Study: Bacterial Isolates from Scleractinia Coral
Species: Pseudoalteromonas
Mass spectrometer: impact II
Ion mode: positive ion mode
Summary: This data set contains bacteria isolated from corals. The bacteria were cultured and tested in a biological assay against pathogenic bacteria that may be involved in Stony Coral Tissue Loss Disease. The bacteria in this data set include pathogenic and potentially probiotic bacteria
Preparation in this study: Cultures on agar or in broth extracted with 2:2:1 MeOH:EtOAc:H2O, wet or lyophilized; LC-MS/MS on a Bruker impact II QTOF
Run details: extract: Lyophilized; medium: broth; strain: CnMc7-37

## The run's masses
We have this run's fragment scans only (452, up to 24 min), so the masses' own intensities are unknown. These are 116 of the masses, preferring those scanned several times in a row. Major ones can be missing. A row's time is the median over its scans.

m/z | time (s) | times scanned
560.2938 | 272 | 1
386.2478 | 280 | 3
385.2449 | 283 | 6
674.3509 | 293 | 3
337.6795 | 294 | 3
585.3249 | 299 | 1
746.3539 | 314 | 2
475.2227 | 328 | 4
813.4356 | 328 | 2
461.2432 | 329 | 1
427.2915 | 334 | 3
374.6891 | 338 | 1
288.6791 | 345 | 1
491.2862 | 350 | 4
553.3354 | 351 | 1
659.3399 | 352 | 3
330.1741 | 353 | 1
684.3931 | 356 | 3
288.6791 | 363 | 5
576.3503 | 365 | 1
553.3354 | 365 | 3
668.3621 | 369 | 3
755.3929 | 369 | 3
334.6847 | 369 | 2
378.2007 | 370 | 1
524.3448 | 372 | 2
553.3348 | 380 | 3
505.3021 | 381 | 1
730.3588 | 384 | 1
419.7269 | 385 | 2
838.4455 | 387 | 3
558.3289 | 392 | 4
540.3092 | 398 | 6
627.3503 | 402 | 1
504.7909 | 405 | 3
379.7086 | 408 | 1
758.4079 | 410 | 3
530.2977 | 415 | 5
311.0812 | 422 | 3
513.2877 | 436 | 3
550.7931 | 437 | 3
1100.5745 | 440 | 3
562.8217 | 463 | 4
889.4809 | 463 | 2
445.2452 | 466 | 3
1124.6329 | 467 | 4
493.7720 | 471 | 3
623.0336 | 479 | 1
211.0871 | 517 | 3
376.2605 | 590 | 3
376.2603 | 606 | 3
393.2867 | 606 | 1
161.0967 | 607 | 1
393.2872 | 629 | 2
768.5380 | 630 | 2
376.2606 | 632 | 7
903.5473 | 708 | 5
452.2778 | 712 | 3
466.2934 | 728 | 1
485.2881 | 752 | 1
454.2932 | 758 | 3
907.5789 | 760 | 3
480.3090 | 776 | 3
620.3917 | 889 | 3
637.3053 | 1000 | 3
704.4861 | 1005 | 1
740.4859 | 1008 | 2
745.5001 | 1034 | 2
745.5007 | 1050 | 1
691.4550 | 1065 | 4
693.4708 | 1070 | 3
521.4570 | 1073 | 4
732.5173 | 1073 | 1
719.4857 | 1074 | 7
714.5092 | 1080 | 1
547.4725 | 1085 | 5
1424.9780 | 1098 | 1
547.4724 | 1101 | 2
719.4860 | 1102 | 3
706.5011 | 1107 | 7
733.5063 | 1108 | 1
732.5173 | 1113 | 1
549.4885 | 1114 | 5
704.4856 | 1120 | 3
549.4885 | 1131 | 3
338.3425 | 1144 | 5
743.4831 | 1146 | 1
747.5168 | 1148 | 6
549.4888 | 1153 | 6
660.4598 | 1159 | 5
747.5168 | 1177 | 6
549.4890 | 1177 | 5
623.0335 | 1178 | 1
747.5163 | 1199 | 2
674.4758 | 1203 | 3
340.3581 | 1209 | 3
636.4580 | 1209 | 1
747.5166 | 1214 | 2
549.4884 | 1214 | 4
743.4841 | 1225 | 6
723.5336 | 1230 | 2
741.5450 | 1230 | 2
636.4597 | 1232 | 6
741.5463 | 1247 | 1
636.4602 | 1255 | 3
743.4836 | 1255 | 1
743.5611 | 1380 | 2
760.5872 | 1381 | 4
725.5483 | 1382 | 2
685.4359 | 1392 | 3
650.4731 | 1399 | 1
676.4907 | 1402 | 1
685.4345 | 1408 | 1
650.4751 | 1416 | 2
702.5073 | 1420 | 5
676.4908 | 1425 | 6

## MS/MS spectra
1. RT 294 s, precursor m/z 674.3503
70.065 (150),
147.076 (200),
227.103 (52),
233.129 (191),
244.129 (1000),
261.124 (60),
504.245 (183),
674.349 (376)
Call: Tentatively CC(N)C(=O)NC(C(=O)N1CCCC1C(=O)NC(Cc1ccc(O)cc1)C(=O)N1CCCC1C(=O)NC(CCC(N)=O)C(=O)O)C(C)C or a related isomer (C32H47N7O9, [M+H]+). Estimated probability 0.51.
Peaks: 674.349 C32H48N7O9+ (precursor) | 504.245 C24H34N5O7+ | 261.124 C14H17N2O3+ | 233.129 C13H17N2O2+ | 147.076 C5H11N2O3+ | 70.065 C4H8N+

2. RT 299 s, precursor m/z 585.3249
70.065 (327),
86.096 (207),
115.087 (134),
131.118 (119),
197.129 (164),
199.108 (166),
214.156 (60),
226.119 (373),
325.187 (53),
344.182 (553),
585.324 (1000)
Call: Tentatively CC(C)CC(NC(=O)C(CCC(N)=O)NC(=O)C1CCCN1C(=O)C(N)C(C)C)C(=O)NC(CCC(=O)O)C(=O)O or a related isomer (C26H44N6O9, [M+H]+). Estimated probability 0.51.
Peaks: 585.324 C26H45N6O9+ (precursor) | 344.182 C15H26N3O6+ | 226.119 C10H16N3O3+ | 199.108 C9H15N2O3+ | 197.129 C10H17N2O2+ | 131.118 C6H15N2O+ | 115.087 C5H11N2O+ | 86.096 C5H12N+ | 70.065 C4H8N+

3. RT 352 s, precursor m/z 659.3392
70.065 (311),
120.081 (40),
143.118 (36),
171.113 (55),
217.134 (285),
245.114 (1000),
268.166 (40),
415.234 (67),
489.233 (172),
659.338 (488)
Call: Likely CC(NC(=O)C(N)C(C)C)C(=O)N1CCCC1C(=O)NC(Cc1ccccc1)C(=O)N1CCCC1C(=O)NC(CCC(=O)O)C(=O)O or a close isomer (C32H46N6O9, [M+H]+). Estimated probability 0.73.
Peaks: 659.338 C32H47N6O9+ (precursor) | 268.166 C13H22N3O3+ | 217.134 C13H17N2O+ | 171.113 C8H15N2O2+ | 70.065 C4H8N+

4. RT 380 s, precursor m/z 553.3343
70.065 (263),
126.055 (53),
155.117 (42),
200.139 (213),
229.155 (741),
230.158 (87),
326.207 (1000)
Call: Tentatively CCC(C)C(NC(=O)C(N)CC(N)=O)C(=O)N1CCCC1C(=O)N1CCCC1C(=O)NC(CC(C)C)C(=O)O or a related isomer (C26H44N6O7, [M+H]+). This scan alone may not settle the call. Estimated probability 0.52.
Peaks: 326.207 C16H28N3O4+ | 229.155 C11H21N2O3+ | 200.139 C9H18N3O2+ | 155.117 C8H15N2O+ | 126.055 C6H8NO2+ | 70.065 C4H8N+

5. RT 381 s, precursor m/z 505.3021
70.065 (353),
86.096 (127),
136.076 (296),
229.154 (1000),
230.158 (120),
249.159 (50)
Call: Tentatively CCC(C)C(NC(=O)C1CCCN1C(=O)C(NC(=O)C(N)Cc1ccc(O)cc1)C(C)CC)C(=O)O or a related isomer (C26H40N4O6, [M+H]+). Estimated probability 0.53.
Peaks: 249.159 C14H21N2O2+ | 229.154 C11H21N2O3+ | 136.076 C8H10NO+ | 86.096 C5H12N+ | 70.065 C4H8N+

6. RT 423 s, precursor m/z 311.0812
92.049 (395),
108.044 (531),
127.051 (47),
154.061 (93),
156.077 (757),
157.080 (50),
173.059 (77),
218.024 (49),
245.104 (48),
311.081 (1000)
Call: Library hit: Sulfadimethoxine; C12H14N4O4S; [M+H]+; COc1cc(NS(=O)(=O)c2ccc(N)cc2)nc(OC)n1.
Peaks: 311.081 C12H15N4O4S+ (precursor) | 245.104 C12H13N4O2+ loss of H2O2S | 218.024 C6H8N3O4S+ from *S(=O)(=O)Nc1cc(OC)nc(OC)n1 | 156.077 C6H10N3O2+ from *Nc1cc(OC)nc(OC)n1 | 154.061 C6H8N3O2+ from *Nc1cc(OC)nc(OC)n1 | 127.051 C5H7N2O2+ | 108.044 C6H6NO+ | 92.049 C6H6N+ from *c1ccc(N)cc1

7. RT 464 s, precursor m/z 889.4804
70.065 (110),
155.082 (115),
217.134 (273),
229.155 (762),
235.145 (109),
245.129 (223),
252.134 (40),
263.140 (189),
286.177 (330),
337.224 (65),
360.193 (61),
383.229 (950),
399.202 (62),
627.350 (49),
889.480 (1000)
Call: Tentatively CCC(C)C(NC(=O)C1CCCN1C(=O)CNC(=O)C1CCCN1C(=O)C(Cc1ccccc1)NC(=O)C1CCCN1C(=O)C(Cc1ccc(O)cc1)NC(=O)C(N)C(C)C)C(=O)O or a related isomer (C46H64N8O10, [M+H]+). Estimated probability 0.51. Likely class: Carboxylic acids and derivatives.
Candidates for C46H64N8O10 [M+H]+, with the chance of each: CCC(C)C(NC(=O)C1CCCN1C(=O)CNC(=O)C1CCCN1C(=O)C(Cc1ccccc1)NC(=O)C1CCCN1C(=O)C(Cc1ccc(O)cc1)NC(=O)C(N)C(C)C)C(=O)O 37% | CCC(C)C(NC(=O)C1CCCN1C(=O)CNC(=O)C1CCCN1C(=O)C(Cc1ccccc1)NC(=O)C1CCCN1C(=O)C(NC(=O)C(N)Cc1ccc(O)cc1)C(C)C)C(=O)O (in silico) 3% | not listed 60%
Peaks: 889.480 C46H65N8O10+ (precursor) | 263.140 C14H19N2O3+ | 252.134 C12H18N3O3+ | 245.129 C14H17N2O2+ | 235.145 C13H19N2O2+ | 229.155 C11H21N2O3+ | 217.134 C13H17N2O+ | 155.082 C7H11N2O2+ | 70.065 C4H8N+

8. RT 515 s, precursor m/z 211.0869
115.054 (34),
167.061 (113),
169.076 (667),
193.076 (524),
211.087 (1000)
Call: [M+H]+ of C13H10N2O, probably 1-acetyl beta carboline, CC(=O)c1nccc2c1[nH]c1ccccc12. Estimated probability 0.74.
Candidates for C13H10N2O [M+H]+, with the chance of each: 1-acetyl beta carboline, CC(=O)c1nccc2c1[nH]c1ccccc12 74% | 1-(3H-benzo[e]benzimidazol-2-yl)ethanone, CC(=O)c1nc2c(ccc3ccccc32)[nH]1 5% | not listed 21%
Peaks: 211.087 C13H11N2O+ (precursor) | 193.076 C13H9N2+ loss of H2O | 169.076 C11H9N2+ loss of C2H2O | 167.061 C11H7N2+ loss of C2H4O | 115.054 C9H7+ loss of C4H4N2O

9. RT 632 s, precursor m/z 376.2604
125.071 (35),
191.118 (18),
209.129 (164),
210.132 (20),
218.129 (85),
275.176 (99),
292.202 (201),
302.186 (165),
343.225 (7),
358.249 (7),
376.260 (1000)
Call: Tentatively CC(C)(C)C(=O)Nc1cc(NC(=O)C(C)(C)C)cc(NC(=O)C(C)(C)C)c1 (C21H33N3O3, [M+H]+). Estimated probability 0.69. Likely class: Benzene and substituted derivatives.
Candidates for C21H33N3O3 [M+H]+, with the chance of each: CC(C)(C)C(=O)Nc1cc(NC(=O)C(C)(C)C)cc(NC(=O)C(C)(C)C)c1 69% | not listed 31%
Peaks: 376.260 C21H34N3O3+ (precursor) | 302.186 C17H24N3O2+ loss of C4H10O | 292.202 C16H26N3O2+ loss of C5H8O | 275.176 C16H23N2O2+ | 218.129 C12H16N3O+ | 209.129 C11H17N2O2+ | 191.118 C11H15N2O+ | 125.071 C6H9N2O+

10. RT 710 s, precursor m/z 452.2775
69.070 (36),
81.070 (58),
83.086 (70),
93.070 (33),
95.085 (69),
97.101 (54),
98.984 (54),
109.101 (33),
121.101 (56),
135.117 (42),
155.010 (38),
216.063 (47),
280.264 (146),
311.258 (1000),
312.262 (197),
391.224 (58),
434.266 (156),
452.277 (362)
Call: lysophosphatidylethanolamine; LPE 16:1; C21H42NO7P; [M+H]+.
Peaks: 452.277 C21H43NO7P+ (precursor) | 434.266 C21H41NO6P+ loss of H2O | 391.224 C19H36O6P+ loss of C2H7NO | 311.258 C19H35O3+ | 280.264 C18H34NO+ | 216.063 C5H15NO6P+ | 135.117 C10H15+ | 121.101 C9H13+ | 98.984 H4O4P+ | 97.101 C7H13+ | 95.085 C7H11+ | 83.086 C6H11+ | 81.070 C6H9+

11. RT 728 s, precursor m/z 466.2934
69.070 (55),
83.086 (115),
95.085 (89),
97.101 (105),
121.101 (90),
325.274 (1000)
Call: LPE 17:1, C22H44NO7P, [M+H]+; lysophosphatidylethanolamine by its class-specific fragments.
Peaks: 325.274 C20H37O3+ | 121.101 C9H13+ | 97.101 C7H13+ | 95.085 C7H11+ | 83.086 C6H11+ | 69.070 C5H9+

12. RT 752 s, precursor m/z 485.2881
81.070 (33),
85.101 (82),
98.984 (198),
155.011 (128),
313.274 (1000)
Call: Tentatively the lipid LPG 16:0 (C22H45O9P, [M+H]+). Estimated probability 0.69.
Peaks: 313.274 C19H37O3+ | 155.011 C3H8O5P+ | 98.984 H4O4P+ | 85.101 C6H13+

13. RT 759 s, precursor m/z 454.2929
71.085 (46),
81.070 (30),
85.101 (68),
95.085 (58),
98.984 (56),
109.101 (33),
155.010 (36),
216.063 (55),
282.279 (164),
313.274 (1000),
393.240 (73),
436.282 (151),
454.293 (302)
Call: Lipid: LPE 16:0 (C21H44NO7P, [M+H]+). Branching and the place of the chain on the backbone are not determined.
Peaks: 454.293 C21H45NO7P+ (precursor) | 436.282 C21H43NO6P+ loss of H2O | 393.240 C19H38O6P+ loss of C2H7NO | 313.274 C19H37O3+ | 282.279 C18H36NO+ | 216.063 C5H15NO6P+ | 98.984 H4O4P+ | 95.085 C7H11+ | 85.101 C6H13+ | 71.085 C5H11+

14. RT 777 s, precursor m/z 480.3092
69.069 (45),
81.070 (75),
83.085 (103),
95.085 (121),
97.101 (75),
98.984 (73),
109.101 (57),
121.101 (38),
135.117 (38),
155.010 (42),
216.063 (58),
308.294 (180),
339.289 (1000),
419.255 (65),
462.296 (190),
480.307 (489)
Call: [M+H]+ of LPE 18:1, C23H46NO7P (rule-based lipid annotation).
Peaks: 480.307 C23H47NO7P+ (precursor) | 462.296 C23H45NO6P+ loss of H2O | 419.255 C21H40O6P+ loss of C2H7NO | 339.289 C21H39O3+ | 308.294 C20H38NO+ | 216.063 C5H15NO6P+ | 155.010 C3H8O5P+ | 109.101 C8H13+ | 98.984 H4O4P+ | 97.101 C7H13+ | 95.085 C7H11+ | 83.085 C6H11+ | 81.070 C6H9+ | 69.069 C5H9+

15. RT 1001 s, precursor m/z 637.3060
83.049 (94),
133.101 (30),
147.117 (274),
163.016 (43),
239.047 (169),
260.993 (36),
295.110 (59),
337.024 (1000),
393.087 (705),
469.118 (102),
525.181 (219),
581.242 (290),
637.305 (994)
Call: Tentatively CC(C)(C)c1ccc(OP2(=O)OCC3(CO2)COP(=O)(Oc2ccc(C(C)(C)C)cc2C(C)(C)C)OC3)c(C(C)(C)C)c1 (C33H50O8P2, [M+H]+). Estimated probability 0.64.
Candidates for C33H50O8P2 [M+H]+, with the chance of each: CC(C)(C)c1ccc(OP2(=O)OCC3(CO2)COP(=O)(Oc2ccc(C(C)(C)C)cc2C(C)(C)C)OC3)c(C(C)(C)C)c1 64% | not listed 36%
Peaks: 637.305 C33H51O8P2+ (precursor) | 581.242 C29H43O8P2+ loss of C4H8 | 525.181 C25H35O8P2+ | 469.118 C21H27O8P2+ | 393.087 C15H23O8P2+ | 239.047 C11H12O4P+ | 163.016 C5H8O4P+ | 147.117 C11H15+ | 83.049 C5H7O+

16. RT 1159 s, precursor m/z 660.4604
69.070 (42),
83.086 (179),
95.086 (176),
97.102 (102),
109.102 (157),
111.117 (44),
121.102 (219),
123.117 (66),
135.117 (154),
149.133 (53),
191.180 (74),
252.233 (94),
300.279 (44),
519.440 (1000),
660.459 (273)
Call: Lipid: PE 30:2 (C35H66NO8P, [M+H]+).
Peaks: 660.459 C35H67NO8P+ (precursor) | 519.440 C33H59O4+ | 252.233 C16H30NO+ | 191.180 C14H23+ | 135.117 C10H15+ | 123.117 C9H15+ | 121.102 C9H13+ | 111.117 C8H15+ | 109.102 C8H13+ | 97.102 C7H13+ | 95.086 C7H11+ | 83.086 C6H11+ | 69.070 C5H9+

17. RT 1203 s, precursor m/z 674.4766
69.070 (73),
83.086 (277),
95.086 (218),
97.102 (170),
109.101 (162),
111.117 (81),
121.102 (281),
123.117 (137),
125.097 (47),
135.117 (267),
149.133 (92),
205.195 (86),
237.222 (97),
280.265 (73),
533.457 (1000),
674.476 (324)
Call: Level 3: PE 31:2 | C36H68NO8P | [M+H]+.
Peaks: 674.476 C36H69NO8P+ (precursor) | 533.457 C34H61O4+ | 280.265 C18H34NO+ | 237.222 C16H29O+ | 205.195 C15H25+ | 149.133 C11H17+ | 135.117 C10H15+ | 125.097 C8H13O+ | 123.117 C9H15+ | 121.102 C9H13+ | 111.117 C8H15+ | 109.101 C8H13+ | 97.102 C7H13+ | 95.086 C7H11+ | 83.086 C6H11+ | 69.070 C5H9+

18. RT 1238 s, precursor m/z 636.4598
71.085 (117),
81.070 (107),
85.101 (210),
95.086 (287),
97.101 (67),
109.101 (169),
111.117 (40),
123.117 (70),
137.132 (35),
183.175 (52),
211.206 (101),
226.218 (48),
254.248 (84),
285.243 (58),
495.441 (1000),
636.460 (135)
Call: [M+H]+ of PE 28:0, C33H66NO8P (rule-based lipid annotation).
Peaks: 636.460 C33H67NO8P+ (precursor) | 495.441 C31H59O4+ | 285.243 C17H33O3+ | 254.248 C16H32NO+ | 226.218 C14H28NO+ | 211.206 C14H27O+ | 183.175 C12H23O+ | 123.117 C9H15+ | 109.101 C8H13+ | 97.101 C7H13+ | 95.086 C7H11+ | 85.101 C6H13+ | 81.070 C6H9+ | 71.085 C5H11+

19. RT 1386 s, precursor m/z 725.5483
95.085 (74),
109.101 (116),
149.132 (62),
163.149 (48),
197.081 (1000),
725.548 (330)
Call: Tentatively the lipid PA 39:2 (C42H79O8P, [M+H-H2O]+). Estimated probability 0.53.
Peaks: 725.548 C42H78O7P+ (precursor) | 197.081 C10H13O4+ | 163.149 C12H19+ | 149.132 C11H17+ | 109.101 C8H13+ | 95.085 C7H11+

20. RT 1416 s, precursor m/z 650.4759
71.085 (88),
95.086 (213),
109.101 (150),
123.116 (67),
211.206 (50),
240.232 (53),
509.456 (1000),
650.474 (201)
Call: Fragments are those of a phosphatidylethanolamine. Mass fits PE 29:0, C34H68NO8P, as [M+H]+.
Peaks: 650.474 C34H69NO8P+ (precursor) | 509.456 C32H61O4+ | 240.232 C15H30NO+ | 211.206 C14H27O+ | 123.116 C9H15+ | 109.101 C8H13+ | 95.086 C7H11+ | 71.085 C5H11+

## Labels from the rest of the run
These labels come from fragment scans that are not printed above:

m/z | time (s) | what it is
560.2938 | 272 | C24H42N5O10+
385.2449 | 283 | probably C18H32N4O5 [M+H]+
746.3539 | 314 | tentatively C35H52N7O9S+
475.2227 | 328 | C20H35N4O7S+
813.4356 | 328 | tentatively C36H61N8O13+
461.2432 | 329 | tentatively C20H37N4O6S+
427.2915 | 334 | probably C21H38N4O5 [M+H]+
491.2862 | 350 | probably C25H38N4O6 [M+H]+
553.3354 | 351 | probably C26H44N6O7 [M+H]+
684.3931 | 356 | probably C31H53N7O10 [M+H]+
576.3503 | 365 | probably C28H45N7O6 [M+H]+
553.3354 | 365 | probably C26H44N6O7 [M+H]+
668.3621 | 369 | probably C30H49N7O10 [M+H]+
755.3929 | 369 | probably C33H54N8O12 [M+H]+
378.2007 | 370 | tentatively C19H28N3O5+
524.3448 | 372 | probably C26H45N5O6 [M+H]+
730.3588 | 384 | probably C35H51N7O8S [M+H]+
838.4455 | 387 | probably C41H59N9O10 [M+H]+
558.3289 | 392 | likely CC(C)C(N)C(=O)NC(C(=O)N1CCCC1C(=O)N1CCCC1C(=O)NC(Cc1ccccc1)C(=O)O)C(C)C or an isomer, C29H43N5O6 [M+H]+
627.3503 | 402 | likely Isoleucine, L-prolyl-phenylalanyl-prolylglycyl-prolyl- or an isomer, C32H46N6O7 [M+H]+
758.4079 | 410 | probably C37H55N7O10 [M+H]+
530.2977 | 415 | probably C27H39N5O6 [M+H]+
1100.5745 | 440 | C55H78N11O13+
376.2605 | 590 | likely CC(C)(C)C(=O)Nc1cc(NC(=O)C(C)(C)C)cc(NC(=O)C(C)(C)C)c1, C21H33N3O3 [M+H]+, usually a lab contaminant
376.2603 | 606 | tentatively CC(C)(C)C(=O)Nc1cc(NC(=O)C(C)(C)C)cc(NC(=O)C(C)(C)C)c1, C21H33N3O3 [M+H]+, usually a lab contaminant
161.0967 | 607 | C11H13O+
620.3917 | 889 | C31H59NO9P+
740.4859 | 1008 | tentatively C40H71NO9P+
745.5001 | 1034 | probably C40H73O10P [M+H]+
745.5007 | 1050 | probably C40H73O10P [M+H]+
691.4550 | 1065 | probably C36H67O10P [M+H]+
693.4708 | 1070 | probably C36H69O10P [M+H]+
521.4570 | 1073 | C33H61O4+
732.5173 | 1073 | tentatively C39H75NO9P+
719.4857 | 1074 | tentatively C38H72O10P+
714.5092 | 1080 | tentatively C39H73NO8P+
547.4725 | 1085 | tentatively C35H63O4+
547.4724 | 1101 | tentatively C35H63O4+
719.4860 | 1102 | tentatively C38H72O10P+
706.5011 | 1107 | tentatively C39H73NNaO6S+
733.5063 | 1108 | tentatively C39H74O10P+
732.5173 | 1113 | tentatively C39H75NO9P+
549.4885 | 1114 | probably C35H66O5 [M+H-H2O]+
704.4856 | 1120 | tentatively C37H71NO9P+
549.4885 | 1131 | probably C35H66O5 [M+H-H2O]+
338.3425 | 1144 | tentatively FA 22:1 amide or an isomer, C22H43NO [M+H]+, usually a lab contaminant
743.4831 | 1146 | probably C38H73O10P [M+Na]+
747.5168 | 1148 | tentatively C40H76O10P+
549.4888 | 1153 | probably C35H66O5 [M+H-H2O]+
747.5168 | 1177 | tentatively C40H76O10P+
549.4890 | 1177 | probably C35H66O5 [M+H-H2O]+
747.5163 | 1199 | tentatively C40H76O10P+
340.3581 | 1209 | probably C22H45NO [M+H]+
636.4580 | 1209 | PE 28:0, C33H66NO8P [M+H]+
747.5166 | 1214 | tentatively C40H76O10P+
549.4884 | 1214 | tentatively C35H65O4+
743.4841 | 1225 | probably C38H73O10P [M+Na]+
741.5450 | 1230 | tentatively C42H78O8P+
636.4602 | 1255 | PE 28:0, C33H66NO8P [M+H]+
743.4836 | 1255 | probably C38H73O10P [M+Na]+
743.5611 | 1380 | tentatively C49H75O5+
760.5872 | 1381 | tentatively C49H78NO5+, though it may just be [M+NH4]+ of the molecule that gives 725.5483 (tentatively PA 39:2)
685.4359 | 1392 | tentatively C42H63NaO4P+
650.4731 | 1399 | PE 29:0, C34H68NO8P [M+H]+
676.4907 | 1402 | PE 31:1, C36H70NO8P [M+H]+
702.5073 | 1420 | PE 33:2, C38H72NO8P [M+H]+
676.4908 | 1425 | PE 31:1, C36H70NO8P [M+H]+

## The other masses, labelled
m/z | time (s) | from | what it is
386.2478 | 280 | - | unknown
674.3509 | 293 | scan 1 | tentatively CC(N)C(=O)NC(C(=O)N1CCCC1C(=O)NC(Cc1ccc(O)cc1)C(=O)N1CCCC1C(=O)NC(CCC(N)=O)C(=O)O)C(C)C or an isomer, C32H47N7O9 [M+H]+
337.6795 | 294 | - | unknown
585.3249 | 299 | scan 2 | tentatively CC(C)CC(NC(=O)C(CCC(N)=O)NC(=O)C1CCCN1C(=O)C(N)C(C)C)C(=O)NC(CCC(=O)O)C(=O)O or an isomer, C26H44N6O9 [M+H]+
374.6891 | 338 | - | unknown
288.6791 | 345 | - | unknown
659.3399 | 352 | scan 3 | likely CC(NC(=O)C(N)C(C)C)C(=O)N1CCCC1C(=O)NC(Cc1ccccc1)C(=O)N1CCCC1C(=O)NC(CCC(=O)O)C(=O)O or an isomer, C32H46N6O9 [M+H]+
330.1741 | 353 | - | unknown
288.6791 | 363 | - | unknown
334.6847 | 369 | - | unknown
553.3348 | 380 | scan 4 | tentatively CCC(C)C(NC(=O)C(N)CC(N)=O)C(=O)N1CCCC1C(=O)N1CCCC1C(=O)NC(CC(C)C)C(=O)O or an isomer, C26H44N6O7 [M+H]+
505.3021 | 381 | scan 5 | tentatively CCC(C)C(NC(=O)C1CCCN1C(=O)C(NC(=O)C(N)Cc1ccc(O)cc1)C(C)CC)C(=O)O or an isomer, C26H40N4O6 [M+H]+
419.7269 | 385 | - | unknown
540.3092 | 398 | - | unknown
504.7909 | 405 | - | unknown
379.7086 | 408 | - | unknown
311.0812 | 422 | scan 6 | putatively Sulfadimethoxine, C12H14N4O4S [M+H]+, often an added standard
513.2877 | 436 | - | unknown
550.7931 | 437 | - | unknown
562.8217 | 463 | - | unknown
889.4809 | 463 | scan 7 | tentatively CCC(C)C(NC(=O)C1CCCN1C(=O)CNC(=O)C1CCCN1C(=O)C(Cc1ccccc1)NC(=O)C1CCCN1C(=O)C(Cc1ccc(O)cc1)NC(=O)C(N)C(C)C)C(=O)O or an isomer, C46H64N8O10 [M+H]+
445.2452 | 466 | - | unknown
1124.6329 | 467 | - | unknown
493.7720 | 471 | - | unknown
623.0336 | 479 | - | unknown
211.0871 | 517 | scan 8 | likely 1-acetyl beta carboline, C13H10N2O [M+H]+
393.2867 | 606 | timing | probably [M+NH4]+ of the molecule that gives 376.2603 (C21H33N3O3), usually a lab contaminant
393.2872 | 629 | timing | probably [M+NH4]+ of the molecule that gives 376.2606 (C21H33N3O3), usually a lab contaminant
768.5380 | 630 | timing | probably [2M+NH4]+ of the molecule that gives 376.2606 (C21H33N3O3), usually a lab contaminant
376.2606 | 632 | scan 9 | tentatively CC(C)(C)C(=O)Nc1cc(NC(=O)C(C)(C)C)cc(NC(=O)C(C)(C)C)c1, C21H33N3O3 [M+H]+, usually a lab contaminant
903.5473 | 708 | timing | probably [2M+H]+ of the molecule that gives 452.2778 (LPE 16:1)
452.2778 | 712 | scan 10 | LPE 16:1, C21H42NO7P [M+H]+
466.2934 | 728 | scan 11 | LPE 17:1, C22H44NO7P [M+H]+
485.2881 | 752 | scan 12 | tentatively LPG 16:0, C22H45O9P [M+H]+
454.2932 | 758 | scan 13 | LPE 16:0, C21H44NO7P [M+H]+
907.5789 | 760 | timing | probably [2M+H]+ of the molecule that gives 454.2932 (LPE 16:0)
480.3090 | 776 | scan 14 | LPE 18:1, C23H46NO7P [M+H]+
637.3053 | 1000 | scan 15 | tentatively CC(C)(C)c1ccc(OP2(=O)OCC3(CO2)COP(=O)(Oc2ccc(C(C)(C)C)cc2C(C)(C)C)OC3)c(C(C)(C)C)c1, C33H50O8P2 [M+H]+, usually a lab contaminant
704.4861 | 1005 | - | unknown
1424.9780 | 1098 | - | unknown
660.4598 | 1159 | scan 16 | PE 30:2, C35H66NO8P [M+H]+
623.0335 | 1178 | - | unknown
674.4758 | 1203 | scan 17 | PE 31:2, C36H68NO8P [M+H]+
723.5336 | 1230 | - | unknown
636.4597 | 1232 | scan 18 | PE 28:0, C33H66NO8P [M+H]+
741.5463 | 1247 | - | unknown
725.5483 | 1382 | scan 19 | tentatively PA 39:2, C42H79O8P [M+H-H2O]+
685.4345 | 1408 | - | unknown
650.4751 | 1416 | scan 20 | PE 29:0, C34H68NO8P [M+H]+

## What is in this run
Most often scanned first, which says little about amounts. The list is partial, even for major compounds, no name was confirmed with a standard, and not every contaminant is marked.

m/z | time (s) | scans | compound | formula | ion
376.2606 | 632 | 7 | tentatively CC(C)(C)C(=O)Nc1cc(NC(=O)C(C)(C)C)cc(NC(=O)C(C)(C)C)c1, usually a lab contaminant | C21H33N3O3 | [M+H]+
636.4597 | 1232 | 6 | PE 28:0 | C33H66NO8P | [M+H]+
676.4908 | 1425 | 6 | PE 31:1 | C36H70NO8P | [M+H]+
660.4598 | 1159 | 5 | PE 30:2 | C35H66NO8P | [M+H]+
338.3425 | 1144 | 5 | tentatively FA 22:1 amide or an isomer, usually a lab contaminant | C22H43NO | [M+H]+
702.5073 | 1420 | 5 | PE 33:2 | C38H72NO8P | [M+H]+
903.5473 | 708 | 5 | LPE 16:1 | C21H42NO7P | probably [2M+H]+
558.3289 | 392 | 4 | likely CC(C)C(N)C(=O)NC(C(=O)N1CCCC1C(=O)N1CCCC1C(=O)NC(Cc1ccccc1)C(=O)O)C(C)C or an isomer | C29H43N5O6 | [M+H]+
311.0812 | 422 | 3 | putatively Sulfadimethoxine, often an added standard | C12H14N4O4S | [M+H]+
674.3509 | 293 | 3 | tentatively CC(N)C(=O)NC(C(=O)N1CCCC1C(=O)NC(Cc1ccc(O)cc1)C(=O)N1CCCC1C(=O)NC(CCC(N)=O)C(=O)O)C(C)C or an isomer | C32H47N7O9 | [M+H]+
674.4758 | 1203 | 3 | PE 31:2 | C36H68NO8P | [M+H]+
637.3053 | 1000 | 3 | tentatively CC(C)(C)c1ccc(OP2(=O)OCC3(CO2)COP(=O)(Oc2ccc(C(C)(C)C)cc2C(C)(C)C)OC3)c(C(C)(C)C)c1, usually a lab contaminant | C33H50O8P2 | [M+H]+
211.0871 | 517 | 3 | likely 1-acetyl beta carboline | C13H10N2O | [M+H]+
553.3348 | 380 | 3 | tentatively CCC(C)C(NC(=O)C(N)CC(N)=O)C(=O)N1CCCC1C(=O)N1CCCC1C(=O)NC(CC(C)C)C(=O)O or an isomer | C26H44N6O7 | [M+H]+
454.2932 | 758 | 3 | LPE 16:0 | C21H44NO7P | [M+H]+
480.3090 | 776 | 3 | LPE 18:1 | C23H46NO7P | [M+H]+
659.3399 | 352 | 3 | likely CC(NC(=O)C(N)C(C)C)C(=O)N1CCCC1C(=O)NC(Cc1ccccc1)C(=O)N1CCCC1C(=O)NC(CCC(=O)O)C(=O)O or an isomer | C32H46N6O9 | [M+H]+
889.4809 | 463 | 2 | tentatively CCC(C)C(NC(=O)C1CCCN1C(=O)CNC(=O)C1CCCN1C(=O)C(Cc1ccccc1)NC(=O)C1CCCN1C(=O)C(Cc1ccc(O)cc1)NC(=O)C(N)C(C)C)C(=O)O or an isomer | C46H64N8O10 | [M+H]+
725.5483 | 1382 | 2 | tentatively PA 39:2 | C42H79O8P | [M+H-H2O]+
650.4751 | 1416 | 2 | PE 29:0 | C34H68NO8P | [M+H]+
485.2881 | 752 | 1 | tentatively LPG 16:0 | C22H45O9P | [M+H]+
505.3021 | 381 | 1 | tentatively CCC(C)C(NC(=O)C1CCCN1C(=O)C(NC(=O)C(N)Cc1ccc(O)cc1)C(C)CC)C(=O)O or an isomer | C26H40N4O6 | [M+H]+
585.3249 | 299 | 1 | tentatively CC(C)CC(NC(=O)C(CCC(N)=O)NC(=O)C1CCCN1C(=O)C(N)C(C)C)C(=O)NC(CCC(=O)O)C(=O)O or an isomer | C26H44N6O9 | [M+H]+
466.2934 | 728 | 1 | LPE 17:1 | C22H44NO7P | [M+H]+
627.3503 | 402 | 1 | likely Isoleucine, L-prolyl-phenylalanyl-prolylglycyl-prolyl- or an isomer | C32H46N6O7 | [M+H]+